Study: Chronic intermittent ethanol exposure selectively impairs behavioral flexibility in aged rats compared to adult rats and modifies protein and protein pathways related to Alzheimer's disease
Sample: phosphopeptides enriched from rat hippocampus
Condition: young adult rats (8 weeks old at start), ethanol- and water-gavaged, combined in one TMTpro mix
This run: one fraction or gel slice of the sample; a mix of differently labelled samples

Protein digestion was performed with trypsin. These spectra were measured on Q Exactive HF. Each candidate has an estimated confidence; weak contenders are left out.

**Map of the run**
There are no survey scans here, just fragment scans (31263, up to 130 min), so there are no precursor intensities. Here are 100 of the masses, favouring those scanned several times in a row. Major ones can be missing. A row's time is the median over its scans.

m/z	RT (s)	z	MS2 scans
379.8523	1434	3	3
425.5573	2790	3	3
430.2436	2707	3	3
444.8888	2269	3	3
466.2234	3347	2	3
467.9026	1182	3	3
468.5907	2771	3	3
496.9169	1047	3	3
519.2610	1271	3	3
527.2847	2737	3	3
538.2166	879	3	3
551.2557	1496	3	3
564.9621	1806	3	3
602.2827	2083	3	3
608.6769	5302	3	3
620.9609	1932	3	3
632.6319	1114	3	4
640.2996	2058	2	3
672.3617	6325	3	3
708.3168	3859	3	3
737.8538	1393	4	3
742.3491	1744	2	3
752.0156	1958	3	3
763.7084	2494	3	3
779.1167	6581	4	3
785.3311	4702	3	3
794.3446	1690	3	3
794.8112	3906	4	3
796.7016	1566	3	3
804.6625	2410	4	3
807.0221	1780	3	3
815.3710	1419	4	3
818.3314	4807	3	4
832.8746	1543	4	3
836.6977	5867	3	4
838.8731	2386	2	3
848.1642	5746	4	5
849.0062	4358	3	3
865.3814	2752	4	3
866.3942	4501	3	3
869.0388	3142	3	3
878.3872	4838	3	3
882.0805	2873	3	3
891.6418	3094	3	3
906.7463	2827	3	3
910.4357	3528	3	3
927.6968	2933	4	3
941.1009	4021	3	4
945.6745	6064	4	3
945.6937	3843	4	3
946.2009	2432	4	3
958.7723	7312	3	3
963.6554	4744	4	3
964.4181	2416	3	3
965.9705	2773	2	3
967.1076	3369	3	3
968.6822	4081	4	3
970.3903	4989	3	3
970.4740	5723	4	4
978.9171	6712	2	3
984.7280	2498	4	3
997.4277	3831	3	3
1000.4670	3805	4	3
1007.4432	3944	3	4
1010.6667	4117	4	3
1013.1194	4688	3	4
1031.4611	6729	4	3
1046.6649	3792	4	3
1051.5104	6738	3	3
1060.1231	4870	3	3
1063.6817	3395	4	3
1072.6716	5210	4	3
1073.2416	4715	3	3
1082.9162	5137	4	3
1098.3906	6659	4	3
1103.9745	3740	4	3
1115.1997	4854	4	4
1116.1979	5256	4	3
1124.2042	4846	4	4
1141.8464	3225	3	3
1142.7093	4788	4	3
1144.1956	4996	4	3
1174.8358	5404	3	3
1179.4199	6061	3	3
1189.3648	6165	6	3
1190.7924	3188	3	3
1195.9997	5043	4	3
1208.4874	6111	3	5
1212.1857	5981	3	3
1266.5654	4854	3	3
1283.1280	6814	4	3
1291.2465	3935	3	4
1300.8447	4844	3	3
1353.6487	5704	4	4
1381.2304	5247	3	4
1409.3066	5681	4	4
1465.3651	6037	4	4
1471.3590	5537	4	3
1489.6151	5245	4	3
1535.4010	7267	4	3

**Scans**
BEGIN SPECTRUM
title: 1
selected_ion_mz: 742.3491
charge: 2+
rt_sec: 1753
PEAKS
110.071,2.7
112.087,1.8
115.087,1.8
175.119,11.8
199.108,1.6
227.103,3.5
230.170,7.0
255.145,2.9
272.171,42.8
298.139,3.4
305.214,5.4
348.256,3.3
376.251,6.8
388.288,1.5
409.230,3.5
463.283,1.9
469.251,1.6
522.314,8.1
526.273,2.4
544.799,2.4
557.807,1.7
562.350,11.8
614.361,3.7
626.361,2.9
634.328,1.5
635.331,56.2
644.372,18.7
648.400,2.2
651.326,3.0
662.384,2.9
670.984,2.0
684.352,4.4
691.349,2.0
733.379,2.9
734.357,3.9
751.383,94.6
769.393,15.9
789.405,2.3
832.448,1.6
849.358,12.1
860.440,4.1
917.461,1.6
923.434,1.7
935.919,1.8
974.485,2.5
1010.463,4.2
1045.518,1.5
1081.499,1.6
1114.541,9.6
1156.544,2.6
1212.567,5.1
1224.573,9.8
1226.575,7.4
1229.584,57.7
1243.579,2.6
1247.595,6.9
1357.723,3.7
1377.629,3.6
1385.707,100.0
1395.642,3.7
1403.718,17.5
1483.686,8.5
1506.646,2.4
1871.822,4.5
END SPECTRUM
Marked peaks: 175.12 -> y1, 272.17 -> y2, 849.36 -> y9, 376.25 -> b1, 463.28 -> b2, 635.33 -> b4, 789.41 -> b6, 860.44 -> b7, 917.46 -> b8, 974.49 -> b9, 1045.52 -> b10, 255.15 -> y2-17, 469.25 -> y5-98, 526.27 -> y6-98, 751.38 -> y9-98, 923.43 -> y11-98, 1010.46 -> y12-98, 1114.54 -> b11-98, 348.26 -> a1, 832.45 -> a7, 1483.69 -> precursor, 112.09 -> imm. R-17, 305.21 -> cleaved tag
Suggested sequence: (tmtpro)-ASGDPGAGGAS(ph)PR - very strong
From: RNA binding motif protein 15B (Rbm15b, A0ABK0LX55)

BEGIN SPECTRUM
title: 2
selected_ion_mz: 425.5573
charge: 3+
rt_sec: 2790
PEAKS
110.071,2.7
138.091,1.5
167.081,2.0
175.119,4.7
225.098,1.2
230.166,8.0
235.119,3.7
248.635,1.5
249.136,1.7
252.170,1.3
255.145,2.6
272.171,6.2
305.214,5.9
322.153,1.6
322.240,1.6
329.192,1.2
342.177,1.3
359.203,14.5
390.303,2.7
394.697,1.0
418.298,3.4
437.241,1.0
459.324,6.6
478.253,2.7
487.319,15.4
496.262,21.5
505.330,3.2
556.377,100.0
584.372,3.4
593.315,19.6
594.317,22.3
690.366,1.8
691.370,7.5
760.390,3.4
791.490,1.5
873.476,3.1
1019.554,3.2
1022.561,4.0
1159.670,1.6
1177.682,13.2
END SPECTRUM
Marked peaks: 175.12 -> y1, 272.17 -> y2, 359.20 -> y3, 496.26 -> y4, 248.64 -> y4^2, 593.32 -> y5, 690.37 -> y6, 418.30 -> b1, 255.15 -> y2-17, 342.18 -> y3-17, 478.25 -> y4-18, 487.32 -> b2-98, 584.37 -> b3-98, 390.30 -> a1, 322.15 -> internal PHS, 110.07 -> imm. H, 305.21 -> cleaved tag
Suggested sequence: (tmtpro)-LS(ph)PPHSPR - very strong
From: Rho guanine nucleotide exchange factor 2 (Arhgef2, Q5FVC2)

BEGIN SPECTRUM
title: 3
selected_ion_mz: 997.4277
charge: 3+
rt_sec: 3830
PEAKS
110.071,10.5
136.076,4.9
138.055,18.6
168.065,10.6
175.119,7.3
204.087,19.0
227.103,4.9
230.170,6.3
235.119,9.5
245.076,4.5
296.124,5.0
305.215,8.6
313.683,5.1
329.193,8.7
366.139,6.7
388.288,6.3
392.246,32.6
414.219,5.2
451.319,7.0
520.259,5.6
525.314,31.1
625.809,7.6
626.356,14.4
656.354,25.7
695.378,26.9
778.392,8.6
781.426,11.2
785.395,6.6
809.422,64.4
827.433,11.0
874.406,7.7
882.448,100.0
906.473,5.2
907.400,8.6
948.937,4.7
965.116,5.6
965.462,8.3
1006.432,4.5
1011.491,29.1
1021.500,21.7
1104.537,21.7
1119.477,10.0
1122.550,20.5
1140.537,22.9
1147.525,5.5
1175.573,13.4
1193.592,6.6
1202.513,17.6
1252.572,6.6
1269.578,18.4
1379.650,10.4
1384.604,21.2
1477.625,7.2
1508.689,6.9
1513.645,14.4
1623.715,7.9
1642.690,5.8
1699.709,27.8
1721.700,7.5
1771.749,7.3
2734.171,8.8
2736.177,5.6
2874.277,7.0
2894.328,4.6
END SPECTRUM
Marked peaks: 175.12 -> y1, 329.19 -> y3, 525.31 -> y5, 656.35 -> y6, 785.40 -> y7, 882.45 -> y8, 1011.49 -> y9, 1140.54 -> y10, 1269.58 -> y11, 1384.60 -> y12, 1513.65 -> y13, 1642.69 -> y14, 1699.71 -> y15, 392.25 -> b1, 626.36 -> b3, 313.68 -> b3^2, 827.43 -> b5, 414.22 -> b5^2, 520.26 -> b7^2, 1477.63 -> b11, 1721.70 -> b13, 695.38 -> b4-18, 809.42 -> b5-18, 906.47 -> b6-18, 1021.50 -> b7-18, 1122.55 -> b8-98, 1202.51 -> b8-18, 1193.59 -> b9-98, 625.81 -> b10-98^2, 1379.65 -> b11-98, 1508.69 -> b12-98, 1623.72 -> b13-98, 227.10 -> internal EP, 235.12 -> internal PH, 245.08 -> internal ED, 110.07 -> imm. H, 305.22 -> cleaved tag
Suggested sequence: (tmtpro)-SPHSNPDT(ph)AGEEDEEEPEMPVGPR - weak; or (tmtpro)-SPHS(ph)NPDTAGEEDEEEPEMPVGPR - weak
From: Voltage-dependent L-type calcium channel subunit alpha-1C (Cacna1c, P22002)

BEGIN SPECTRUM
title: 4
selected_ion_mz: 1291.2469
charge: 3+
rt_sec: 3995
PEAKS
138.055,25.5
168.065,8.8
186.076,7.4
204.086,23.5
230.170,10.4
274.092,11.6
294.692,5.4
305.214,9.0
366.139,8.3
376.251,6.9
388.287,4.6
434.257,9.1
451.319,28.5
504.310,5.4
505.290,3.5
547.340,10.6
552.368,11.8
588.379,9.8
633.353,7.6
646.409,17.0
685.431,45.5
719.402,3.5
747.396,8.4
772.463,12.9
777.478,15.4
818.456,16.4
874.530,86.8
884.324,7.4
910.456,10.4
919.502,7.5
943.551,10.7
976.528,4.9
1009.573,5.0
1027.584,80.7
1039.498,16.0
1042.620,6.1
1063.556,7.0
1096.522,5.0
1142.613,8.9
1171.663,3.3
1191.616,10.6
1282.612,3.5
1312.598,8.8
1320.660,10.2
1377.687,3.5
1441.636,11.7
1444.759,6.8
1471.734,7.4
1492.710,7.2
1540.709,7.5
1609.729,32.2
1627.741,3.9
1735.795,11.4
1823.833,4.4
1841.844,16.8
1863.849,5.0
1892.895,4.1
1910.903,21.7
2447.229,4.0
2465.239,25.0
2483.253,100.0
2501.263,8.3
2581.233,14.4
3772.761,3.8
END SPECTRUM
Marked peaks: 451.32 -> y1, 588.38 -> y2, 294.69 -> y2^2, 685.43 -> y3, 772.46 -> y4, 1027.58 -> y7, 1142.61 -> y8, 1471.73 -> y11, 434.26 -> b1, 547.34 -> b2, 646.41 -> b3, 818.46 -> b5, 919.50 -> b6, 976.53 -> b7, 1063.56 -> b8, 1191.62 -> b9, 1320.66 -> b10, 1377.69 -> b11, 1492.71 -> b12, 1735.80 -> b14, 1863.85 -> b15, 1009.57 -> y7-18, 505.29 -> y7-18^2, 1910.90 -> y16-98, 305.21 -> cleaved tag
Suggested sequence: (tmtpro)-ELVGDTGSQEGDNEQPS(ph)GSEAEEDPSASPHK(tmtpro) - weak; or (tmtpro)-ELVGDTGSQEGDNEQPSGS(ph)EAEEDPSASPHK(tmtpro) - weak
From: Small integral membrane protein 13 (Smim13, D3ZR35)

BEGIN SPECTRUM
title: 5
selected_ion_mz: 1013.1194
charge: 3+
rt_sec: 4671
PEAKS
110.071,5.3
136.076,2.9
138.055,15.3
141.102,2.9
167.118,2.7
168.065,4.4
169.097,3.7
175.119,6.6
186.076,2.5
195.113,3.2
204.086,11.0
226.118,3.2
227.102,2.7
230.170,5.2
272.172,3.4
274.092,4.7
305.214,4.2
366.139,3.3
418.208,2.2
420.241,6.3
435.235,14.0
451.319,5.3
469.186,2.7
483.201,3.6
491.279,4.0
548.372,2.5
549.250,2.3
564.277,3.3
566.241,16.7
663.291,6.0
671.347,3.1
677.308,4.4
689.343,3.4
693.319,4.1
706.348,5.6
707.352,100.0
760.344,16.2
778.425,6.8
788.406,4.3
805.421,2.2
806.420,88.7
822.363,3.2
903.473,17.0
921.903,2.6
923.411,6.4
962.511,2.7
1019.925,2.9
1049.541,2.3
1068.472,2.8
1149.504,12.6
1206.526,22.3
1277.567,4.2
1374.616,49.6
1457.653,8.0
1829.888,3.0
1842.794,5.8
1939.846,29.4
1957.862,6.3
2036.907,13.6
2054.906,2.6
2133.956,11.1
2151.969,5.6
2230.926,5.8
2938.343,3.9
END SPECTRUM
Marked peaks: 175.12 -> y1, 435.24 -> y3, 564.28 -> y4, 693.32 -> y5, 822.36 -> y6, 923.41 -> y7, 1149.50 -> y9, 1206.53 -> y10, 1277.57 -> y11, 1374.62 -> y12, 420.24 -> b1, 491.28 -> b2, 707.35 -> b4, 806.42 -> b5, 903.47 -> b6, 418.21 -> y3-17, 1457.65 -> y13-98, 1842.79 -> y16-98, 921.90 -> y16-98^2, 1939.85 -> y17-98, 2036.91 -> y18-98, 2133.96 -> y19-98, 689.34 -> b4-18, 788.41 -> b5-18, 778.43 -> a5, 141.10 -> internal PA-28, 167.12 -> internal PP-28, 169.10 -> internal PA, 195.11 -> internal PP, 226.12 -> internal PAG, 227.10 -> internal PE, 483.20 -> internal PPC(cam)Q, 549.25 -> internal PPPPC(cam), 677.31 -> internal PPPPC(cam)Q, 136.08 -> imm. Y, 305.21 -> cleaved tag
Suggested sequence: (tmtpro)-DATDVPPPPC(cam)QT(ph)PAGPETEEEPYR - very strong
From: Metaxin-1 (Mtx1, A0A0G2JU49)

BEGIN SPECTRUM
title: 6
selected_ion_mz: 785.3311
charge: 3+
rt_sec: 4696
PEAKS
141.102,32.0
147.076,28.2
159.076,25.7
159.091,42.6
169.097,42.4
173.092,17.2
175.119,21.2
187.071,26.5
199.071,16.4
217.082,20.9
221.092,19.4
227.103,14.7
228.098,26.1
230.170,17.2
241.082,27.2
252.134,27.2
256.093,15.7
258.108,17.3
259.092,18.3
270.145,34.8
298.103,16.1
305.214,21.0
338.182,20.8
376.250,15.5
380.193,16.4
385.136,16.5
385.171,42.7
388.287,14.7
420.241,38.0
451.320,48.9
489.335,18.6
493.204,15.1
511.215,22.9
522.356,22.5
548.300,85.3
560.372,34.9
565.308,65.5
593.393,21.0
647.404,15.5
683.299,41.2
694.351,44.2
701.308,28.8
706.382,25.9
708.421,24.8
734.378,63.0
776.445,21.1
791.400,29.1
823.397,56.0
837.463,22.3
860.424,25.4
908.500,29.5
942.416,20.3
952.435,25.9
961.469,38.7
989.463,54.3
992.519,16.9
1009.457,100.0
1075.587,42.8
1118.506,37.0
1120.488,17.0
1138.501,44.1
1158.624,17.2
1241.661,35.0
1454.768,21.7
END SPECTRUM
Marked peaks: 175.12 -> y1, 338.18 -> y2, 565.31 -> y5, 694.35 -> y6, 823.40 -> y7, 952.44 -> y8, 1009.46 -> y9, 1138.50 -> y10, 420.24 -> b1, 548.30 -> b2, 734.38 -> b3, 791.40 -> b4, 1120.49 -> y10-18, 860.42 -> b5-98, 989.46 -> b6-98, 1118.51 -> b7-98, 706.38 -> a3, 159.08 -> internal EG-28, 187.07 -> internal EG, 241.08 -> internal EE-18, 259.09 -> internal EE, 159.09 -> imm. W, 305.21 -> cleaved tag
Suggested sequence: (tmtpro)-DQWGS(ph)EEEGEEEGGIYR - very strong
From: CDC42 effector protein (Rho GTPase binding) 4 (Predicted), isoform CRA_a (Cdc42ep4, A0A8I5Y758)

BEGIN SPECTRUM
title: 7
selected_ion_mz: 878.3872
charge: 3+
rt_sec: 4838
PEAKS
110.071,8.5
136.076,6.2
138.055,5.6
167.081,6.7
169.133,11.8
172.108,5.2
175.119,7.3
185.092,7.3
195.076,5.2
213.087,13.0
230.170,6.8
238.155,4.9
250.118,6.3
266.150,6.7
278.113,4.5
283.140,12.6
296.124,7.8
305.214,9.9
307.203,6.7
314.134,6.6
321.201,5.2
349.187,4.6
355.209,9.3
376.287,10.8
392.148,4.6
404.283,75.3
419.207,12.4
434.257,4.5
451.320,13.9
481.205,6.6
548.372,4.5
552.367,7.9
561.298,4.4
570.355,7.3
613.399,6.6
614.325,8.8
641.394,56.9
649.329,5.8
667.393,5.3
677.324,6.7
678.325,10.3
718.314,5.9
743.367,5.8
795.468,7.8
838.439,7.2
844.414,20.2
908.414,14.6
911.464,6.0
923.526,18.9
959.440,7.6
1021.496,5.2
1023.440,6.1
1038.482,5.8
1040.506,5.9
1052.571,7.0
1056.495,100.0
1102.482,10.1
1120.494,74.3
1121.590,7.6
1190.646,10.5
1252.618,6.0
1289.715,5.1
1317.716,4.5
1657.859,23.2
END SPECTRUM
Marked peaks: 175.12 -> y1, 419.21 -> y3, 678.33 -> y6, 908.41 -> y8, 1023.44 -> y9, 1120.49 -> y10, 404.28 -> b1, 1021.50 -> b7, 355.21 -> y3-64, 614.33 -> y6-64, 743.37 -> y7-64, 844.41 -> y8-64, 959.44 -> y9-64, 1056.50 -> y10-64, 1102.48 -> y10-18, 1252.62 -> y12-64, 570.36 -> b3-98, 641.39 -> b4-98, 795.47 -> b6-98, 923.53 -> b7-98, 1052.57 -> b8-98, 376.29 -> a1, 185.09 -> internal PD-28, 213.09 -> internal PD, 283.14 -> internal PGQ, 296.12 -> internal PDT-18, 314.13 -> internal PDT, 305.21 -> cleaved tag
Suggested sequence: (tmtpro)-VPS(ph)APGQES(ph)PVPDTESTAPM(ox)R - very strong
From: Microtubule-associated protein 1A (Map1a, P34926)

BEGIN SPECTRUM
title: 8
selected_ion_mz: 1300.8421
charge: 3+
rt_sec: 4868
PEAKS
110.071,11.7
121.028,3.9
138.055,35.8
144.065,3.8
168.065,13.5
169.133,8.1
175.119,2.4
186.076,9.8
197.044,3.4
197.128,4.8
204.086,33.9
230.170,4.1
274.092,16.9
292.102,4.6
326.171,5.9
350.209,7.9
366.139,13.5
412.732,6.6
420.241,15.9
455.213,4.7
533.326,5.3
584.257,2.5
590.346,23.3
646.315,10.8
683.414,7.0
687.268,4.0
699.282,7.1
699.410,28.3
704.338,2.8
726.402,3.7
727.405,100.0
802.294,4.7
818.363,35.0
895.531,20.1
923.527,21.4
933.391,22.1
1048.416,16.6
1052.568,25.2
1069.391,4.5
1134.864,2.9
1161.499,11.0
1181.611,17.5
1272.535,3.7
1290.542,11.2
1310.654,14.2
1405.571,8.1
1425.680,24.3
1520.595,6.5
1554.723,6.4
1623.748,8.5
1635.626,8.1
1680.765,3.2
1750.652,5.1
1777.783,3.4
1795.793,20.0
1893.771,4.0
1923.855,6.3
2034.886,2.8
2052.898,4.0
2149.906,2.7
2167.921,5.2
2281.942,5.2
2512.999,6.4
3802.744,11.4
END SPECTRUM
Marked peaks: 646.32 -> y5, 818.36 -> y7, 933.39 -> y8, 1048.42 -> y9, 1161.50 -> y10, 1290.54 -> y11, 1405.57 -> y12, 1520.60 -> y13, 1635.63 -> y14, 1750.65 -> y15, 420.24 -> b1, 533.33 -> b2, 590.35 -> b3, 727.41 -> b4, 412.73 -> b5^2, 923.53 -> b6, 1052.57 -> b7, 1181.61 -> b8, 1310.65 -> b9, 1425.68 -> b10, 1554.72 -> b11, 1893.77 -> b14, 1272.54 -> y11-18, 704.34 -> b10-18^2, 1623.75 -> b12-98, 1680.77 -> b13-98, 1795.79 -> b14-98, 1923.86 -> b15-98, 2052.90 -> b16-98, 2167.92 -> b17-98, 2513.00 -> b20-98, 699.41 -> a4, 895.53 -> a6, 169.13 -> internal PV-28, 197.13 -> internal PV, 326.17 -> internal PVE, 455.21 -> internal PVEE, 584.26 -> internal PVEEE, 699.28 -> internal PVEEED, 110.07 -> imm. H
Suggested sequence: (tmtpro)-DLGHPVEEEDES(ph)GDQEDDDDELDDGDRDQDI - very strong
From: General vesicular transport factor p115 (Uso1, P41542)

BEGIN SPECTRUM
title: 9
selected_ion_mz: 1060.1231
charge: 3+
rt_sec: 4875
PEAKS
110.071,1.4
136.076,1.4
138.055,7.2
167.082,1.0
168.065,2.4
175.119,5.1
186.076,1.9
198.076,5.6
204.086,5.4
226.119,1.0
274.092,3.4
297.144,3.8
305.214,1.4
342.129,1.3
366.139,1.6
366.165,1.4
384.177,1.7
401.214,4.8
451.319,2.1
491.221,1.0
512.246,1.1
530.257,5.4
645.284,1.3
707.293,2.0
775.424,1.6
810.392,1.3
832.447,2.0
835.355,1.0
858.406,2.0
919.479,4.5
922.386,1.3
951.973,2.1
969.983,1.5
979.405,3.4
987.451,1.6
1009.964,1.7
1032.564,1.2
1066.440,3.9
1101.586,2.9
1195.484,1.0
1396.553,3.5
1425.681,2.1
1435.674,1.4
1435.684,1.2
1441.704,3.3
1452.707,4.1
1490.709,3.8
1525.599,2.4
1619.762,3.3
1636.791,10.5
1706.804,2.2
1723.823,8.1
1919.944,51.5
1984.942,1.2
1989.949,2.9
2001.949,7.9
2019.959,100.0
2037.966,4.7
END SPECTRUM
Marked peaks: 175.12 -> y1, 491.22 -> y4, 707.29 -> y6, 835.36 -> y7, 922.39 -> y8, 979.41 -> y9, 1066.44 -> y10, 1195.48 -> y11, 1396.55 -> y13, 1525.60 -> y14, 775.42 -> b4, 832.45 -> b5, 919.48 -> b6, 1032.56 -> b7, 1101.59 -> b8-98, 305.21 -> cleaved tag
Suggested sequence: (tmtpro)-LENNGSIS(ph)PEDLESNESGSQSENSDR - strong
From: Isoform 2 of Protein unc-13 homolog B (Unc13b, Q62769-2) (or a close relative)

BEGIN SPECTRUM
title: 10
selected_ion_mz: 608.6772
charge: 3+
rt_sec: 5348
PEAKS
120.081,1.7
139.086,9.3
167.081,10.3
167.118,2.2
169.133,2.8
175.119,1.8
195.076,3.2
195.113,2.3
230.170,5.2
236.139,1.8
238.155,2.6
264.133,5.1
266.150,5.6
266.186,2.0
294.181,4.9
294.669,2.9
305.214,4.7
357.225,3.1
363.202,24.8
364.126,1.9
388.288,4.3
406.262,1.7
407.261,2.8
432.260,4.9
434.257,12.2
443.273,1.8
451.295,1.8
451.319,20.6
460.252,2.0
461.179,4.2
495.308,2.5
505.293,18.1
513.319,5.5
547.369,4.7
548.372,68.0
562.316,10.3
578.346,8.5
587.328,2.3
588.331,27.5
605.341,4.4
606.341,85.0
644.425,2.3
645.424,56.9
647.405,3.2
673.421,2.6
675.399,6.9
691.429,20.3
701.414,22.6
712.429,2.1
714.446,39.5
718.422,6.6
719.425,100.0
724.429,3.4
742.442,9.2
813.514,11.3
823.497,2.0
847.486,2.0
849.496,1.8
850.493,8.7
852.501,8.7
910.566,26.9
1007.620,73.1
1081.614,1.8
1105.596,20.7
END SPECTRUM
Marked peaks: 451.32 -> y1, 548.37 -> y2, 645.42 -> y3, 1105.60 -> y7, 434.26 -> b1, 505.29 -> b2, 606.34 -> b3, 719.43 -> b4, 714.45 -> y4-98, 813.51 -> y5-98, 407.26 -> y5-98^2, 910.57 -> y6-98, 1007.62 -> y7-98, 588.33 -> b3-18, 701.41 -> b4-18, 1081.61 -> b8-98, 406.26 -> a1, 578.35 -> a3, 691.43 -> a4, 167.12 -> internal PP-28, 195.11 -> internal PP, 294.18 -> internal PPV, 364.13 -> internal PVS(ph), 461.18 -> internal PPVS(ph), 305.21 -> cleaved tag
Suggested sequence: (tmtpro)-EATLPPVS(ph)PPK(tmtpro) - very strong
From: Eukaryotic translation initiation factor 4 gamma 1 (Eif4g1, D3ZU13)

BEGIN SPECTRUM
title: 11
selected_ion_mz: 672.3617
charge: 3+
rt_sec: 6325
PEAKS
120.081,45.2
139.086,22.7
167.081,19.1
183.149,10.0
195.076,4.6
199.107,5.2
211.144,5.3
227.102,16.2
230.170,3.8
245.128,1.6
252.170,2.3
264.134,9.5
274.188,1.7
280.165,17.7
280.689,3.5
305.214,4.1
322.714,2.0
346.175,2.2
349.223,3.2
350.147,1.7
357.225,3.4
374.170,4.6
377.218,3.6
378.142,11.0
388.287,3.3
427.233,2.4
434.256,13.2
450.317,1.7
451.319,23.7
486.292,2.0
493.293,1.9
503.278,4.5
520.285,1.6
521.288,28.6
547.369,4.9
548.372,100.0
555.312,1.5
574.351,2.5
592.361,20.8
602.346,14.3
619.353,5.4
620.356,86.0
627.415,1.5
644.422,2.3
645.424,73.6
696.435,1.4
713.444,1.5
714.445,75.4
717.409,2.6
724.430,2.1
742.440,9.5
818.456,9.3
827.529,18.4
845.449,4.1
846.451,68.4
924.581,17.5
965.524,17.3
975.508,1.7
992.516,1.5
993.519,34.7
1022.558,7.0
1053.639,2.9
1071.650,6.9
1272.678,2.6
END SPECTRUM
Marked peaks: 451.32 -> y1, 548.37 -> y2, 645.42 -> y3, 1022.56 -> y6, 434.26 -> b1, 521.29 -> b2, 620.36 -> b3, 717.41 -> b4, 846.45 -> b5, 993.52 -> b6, 627.42 -> y3-18, 714.45 -> y4-98, 827.53 -> y5-98, 924.58 -> y6-98, 1071.65 -> y7-98, 503.28 -> b2-18, 602.35 -> b3-18, 975.51 -> b6-18, 1272.68 -> b9-98, 493.29 -> a2, 592.36 -> a3, 818.46 -> a5, 965.52 -> a6, 183.15 -> internal PL-28, 199.11 -> internal PE-28, 211.14 -> internal PL, 227.10 -> internal PE, 245.13 -> internal FP, 374.17 -> internal PEF, 378.14 -> internal PLS(ph), 120.08 -> imm. F, 305.21 -> cleaved tag
Suggested sequence: (tmtpro)-ESVPEFPLS(ph)PPK(tmtpro) - very strong
From: Stathmin (Stmn1, P13668)

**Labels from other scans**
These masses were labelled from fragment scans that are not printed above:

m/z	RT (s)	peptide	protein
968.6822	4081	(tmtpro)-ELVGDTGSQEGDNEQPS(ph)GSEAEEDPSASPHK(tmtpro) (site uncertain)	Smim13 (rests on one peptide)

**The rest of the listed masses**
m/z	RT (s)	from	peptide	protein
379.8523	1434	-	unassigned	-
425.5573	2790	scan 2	(tmtpro)-LS(ph)PPHSPR	Arhgef2
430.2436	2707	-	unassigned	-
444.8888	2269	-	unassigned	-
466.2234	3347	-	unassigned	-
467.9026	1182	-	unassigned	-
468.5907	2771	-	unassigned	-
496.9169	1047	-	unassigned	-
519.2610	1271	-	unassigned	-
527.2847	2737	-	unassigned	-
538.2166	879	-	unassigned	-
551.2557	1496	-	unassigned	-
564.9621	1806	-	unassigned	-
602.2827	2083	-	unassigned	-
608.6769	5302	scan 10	(tmtpro)-EATLPPVS(ph)PPK(tmtpro)	Eif4g1
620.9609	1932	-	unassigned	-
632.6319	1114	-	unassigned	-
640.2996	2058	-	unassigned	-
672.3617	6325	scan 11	(tmtpro)-ESVPEFPLS(ph)PPK(tmtpro)	Stmn1
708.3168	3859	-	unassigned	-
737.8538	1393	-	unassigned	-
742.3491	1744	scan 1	(tmtpro)-ASGDPGAGGAS(ph)PR	Rbm15b
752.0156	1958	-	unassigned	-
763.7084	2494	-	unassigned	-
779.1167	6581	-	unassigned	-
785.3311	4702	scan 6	(tmtpro)-DQWGS(ph)EEEGEEEGGIYR	Cdc42ep4
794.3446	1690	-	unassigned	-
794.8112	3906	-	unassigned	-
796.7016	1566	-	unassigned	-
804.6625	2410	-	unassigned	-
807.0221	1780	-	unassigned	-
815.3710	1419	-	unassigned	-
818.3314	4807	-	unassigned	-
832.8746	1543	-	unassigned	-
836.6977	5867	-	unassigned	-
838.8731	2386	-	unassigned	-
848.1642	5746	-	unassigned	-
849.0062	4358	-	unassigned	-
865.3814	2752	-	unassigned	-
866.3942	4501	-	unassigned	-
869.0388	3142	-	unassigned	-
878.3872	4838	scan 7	(tmtpro)-VPS(ph)APGQES(ph)PVPDTESTAPM(ox)R	Map1a
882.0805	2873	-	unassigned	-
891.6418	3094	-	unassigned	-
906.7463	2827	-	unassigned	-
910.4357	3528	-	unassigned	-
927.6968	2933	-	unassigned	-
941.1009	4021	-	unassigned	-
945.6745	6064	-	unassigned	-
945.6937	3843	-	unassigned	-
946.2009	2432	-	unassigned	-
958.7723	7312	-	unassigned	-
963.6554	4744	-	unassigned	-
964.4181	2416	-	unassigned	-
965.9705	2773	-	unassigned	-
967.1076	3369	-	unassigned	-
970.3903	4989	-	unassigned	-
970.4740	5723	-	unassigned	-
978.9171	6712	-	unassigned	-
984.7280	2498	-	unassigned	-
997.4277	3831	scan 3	(tmtpro)-SPHSNPDT(ph)AGEEDEEEPEMPVGPR (site uncertain)	Cacna1c
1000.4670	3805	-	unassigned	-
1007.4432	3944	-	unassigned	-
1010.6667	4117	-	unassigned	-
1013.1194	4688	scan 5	(tmtpro)-DATDVPPPPC(cam)QT(ph)PAGPETEEEPYR	Mtx1
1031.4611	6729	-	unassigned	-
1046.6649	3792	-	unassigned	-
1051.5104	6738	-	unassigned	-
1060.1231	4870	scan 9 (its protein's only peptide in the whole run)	(tmtpro)-LENNGSIS(ph)PEDLESNESGSQSENSDR	Unc13b (or a close relative) (rests on one peptide)
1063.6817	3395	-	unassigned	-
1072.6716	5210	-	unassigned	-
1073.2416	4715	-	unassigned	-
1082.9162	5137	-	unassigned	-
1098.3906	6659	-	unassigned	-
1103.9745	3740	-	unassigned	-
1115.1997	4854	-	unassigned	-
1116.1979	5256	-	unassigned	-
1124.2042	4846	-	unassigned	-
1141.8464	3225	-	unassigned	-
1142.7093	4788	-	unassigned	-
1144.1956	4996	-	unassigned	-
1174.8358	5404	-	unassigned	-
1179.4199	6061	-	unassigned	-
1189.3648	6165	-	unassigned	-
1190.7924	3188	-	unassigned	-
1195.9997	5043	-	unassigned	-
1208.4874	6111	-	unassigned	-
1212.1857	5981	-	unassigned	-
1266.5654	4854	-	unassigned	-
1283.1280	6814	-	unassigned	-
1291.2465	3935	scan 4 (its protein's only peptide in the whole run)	(tmtpro)-ELVGDTGSQEGDNEQPS(ph)GSEAEEDPSASPHK(tmtpro) (site uncertain)	Smim13 (rests on one peptide)
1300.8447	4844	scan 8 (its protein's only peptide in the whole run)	(tmtpro)-DLGHPVEEEDES(ph)GDQEDDDDELDDGDRDQDI	Uso1 (rests on one peptide)
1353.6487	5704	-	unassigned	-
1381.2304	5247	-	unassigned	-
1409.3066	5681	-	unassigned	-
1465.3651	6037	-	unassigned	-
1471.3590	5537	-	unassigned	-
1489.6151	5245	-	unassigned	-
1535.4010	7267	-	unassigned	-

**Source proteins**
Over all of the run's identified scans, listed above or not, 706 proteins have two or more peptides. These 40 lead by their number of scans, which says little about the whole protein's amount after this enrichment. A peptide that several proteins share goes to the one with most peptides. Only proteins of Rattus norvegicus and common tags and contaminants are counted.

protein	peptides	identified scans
Tubulin alpha-1A chain (Tuba1a, P68370) (or a close relative)	12	84
Microtubule-associated protein 1A (Map1a, P34926)	35	69
Microtubule-associated protein 1B (Map1b, P15205)	35	64
Microtubule-associated protein 2 (Map2, P15146)	29	39
Synaptic vesicle glycoprotein 2A (Sv2a, Q02563)	6	37
Calcium/calmodulin-dependent protein kinase type II subunit alpha (Camk2a, P11275)	13	34
Protein bassoon (Bsn, O88778)	22	30
Synapsin-1 (Syn1, P09951)	16	29
Actin, cytoplasmic 1 (Actb, P60711) (or a close relative)	7	24
Dihydropyrimidinase-related protein 2 (Dpysl2, A0A8I6ANE0)	12	23
Ankyrin 2 (Ank2, F1M9N9)	17	21
Spectrin beta chain (Sptbn1, A6JQC5)	15	21
Microtubule-associated protein tau (Mapt, P19332)	11	20
Protein piccolo (Pclo, Q9JKS6)	11	20
Myelin basic protein (Mbp, P02688)	11	20
Protein kinase C gamma type (Prkcg, P63319)	5	20
Serine/arginine repetitive matrix 2 (Srrm2, A0A8I6A2Y2)	18	19
Synapsin-2 (Syn2, Q63537)	12	19
Band 4.1-like protein 1 (Epb41l1, Q9WTP0)	15	18
Serine and arginine repetitive matrix 1 (Srrm1, F7FND9)	12	18
Tubulin polymerization-promoting protein (Tppp, D3ZQL7)	5	18
Prostaglandin E synthase 3 (Ptges3, P83868)	2	18
Dual specificity mitogen-activated protein kinase kinase 1 (Map2k1, Q01986)	2	18
Clathrin heavy chain 1 (Cltc, P11442)	16	16
Reticulon-4 (Rtn4, Q9JK11)	12	16
Tubulin beta-4B chain (Tubb4b, Q6P9T8)	15	15
Spectrin alpha chain, non-erythrocytic 1 (Sptan1, P16086)	14	15
Aquaporin-4 (Aqp4, P47863)	7	15
Dynamin-1 (Dnm1, P21575)	14	14
Striated muscle-specific serine/threonine-protein kinase (Speg, Q63638)	12	14
Sodium/potassium-transporting ATPase subunit alpha-3 (Atp1a3, P06687)	12	14
Dihydropyrimidinase-related protein 1 (Crmp1, Q62950)	11	14
Calcium/calmodulin-dependent protein kinase type II subunit beta (Camk2b, P08413)	9	14
Phospholipid-transporting ATPase (Atp8a1, A6JDA0)	2	14
2',3'-cyclic-nucleotide 3'-phosphodiesterase (Cnp, P13233)	10	13
Fructose-bisphosphate aldolase A (Aldoa, P05065)	8	13
Erythrocyte membrane protein band 4.1-like 3 (Epb41l3, A6KF70)	6	13
Vesicle-fusing ATPase (Nsf, Q9QUL6)	10	12
Dmx-like 2 (Dmxl2, F1M3W5)	10	12
Rap guanine nucleotide exchange factor 2 (Rapgef2, F1M386)	9	12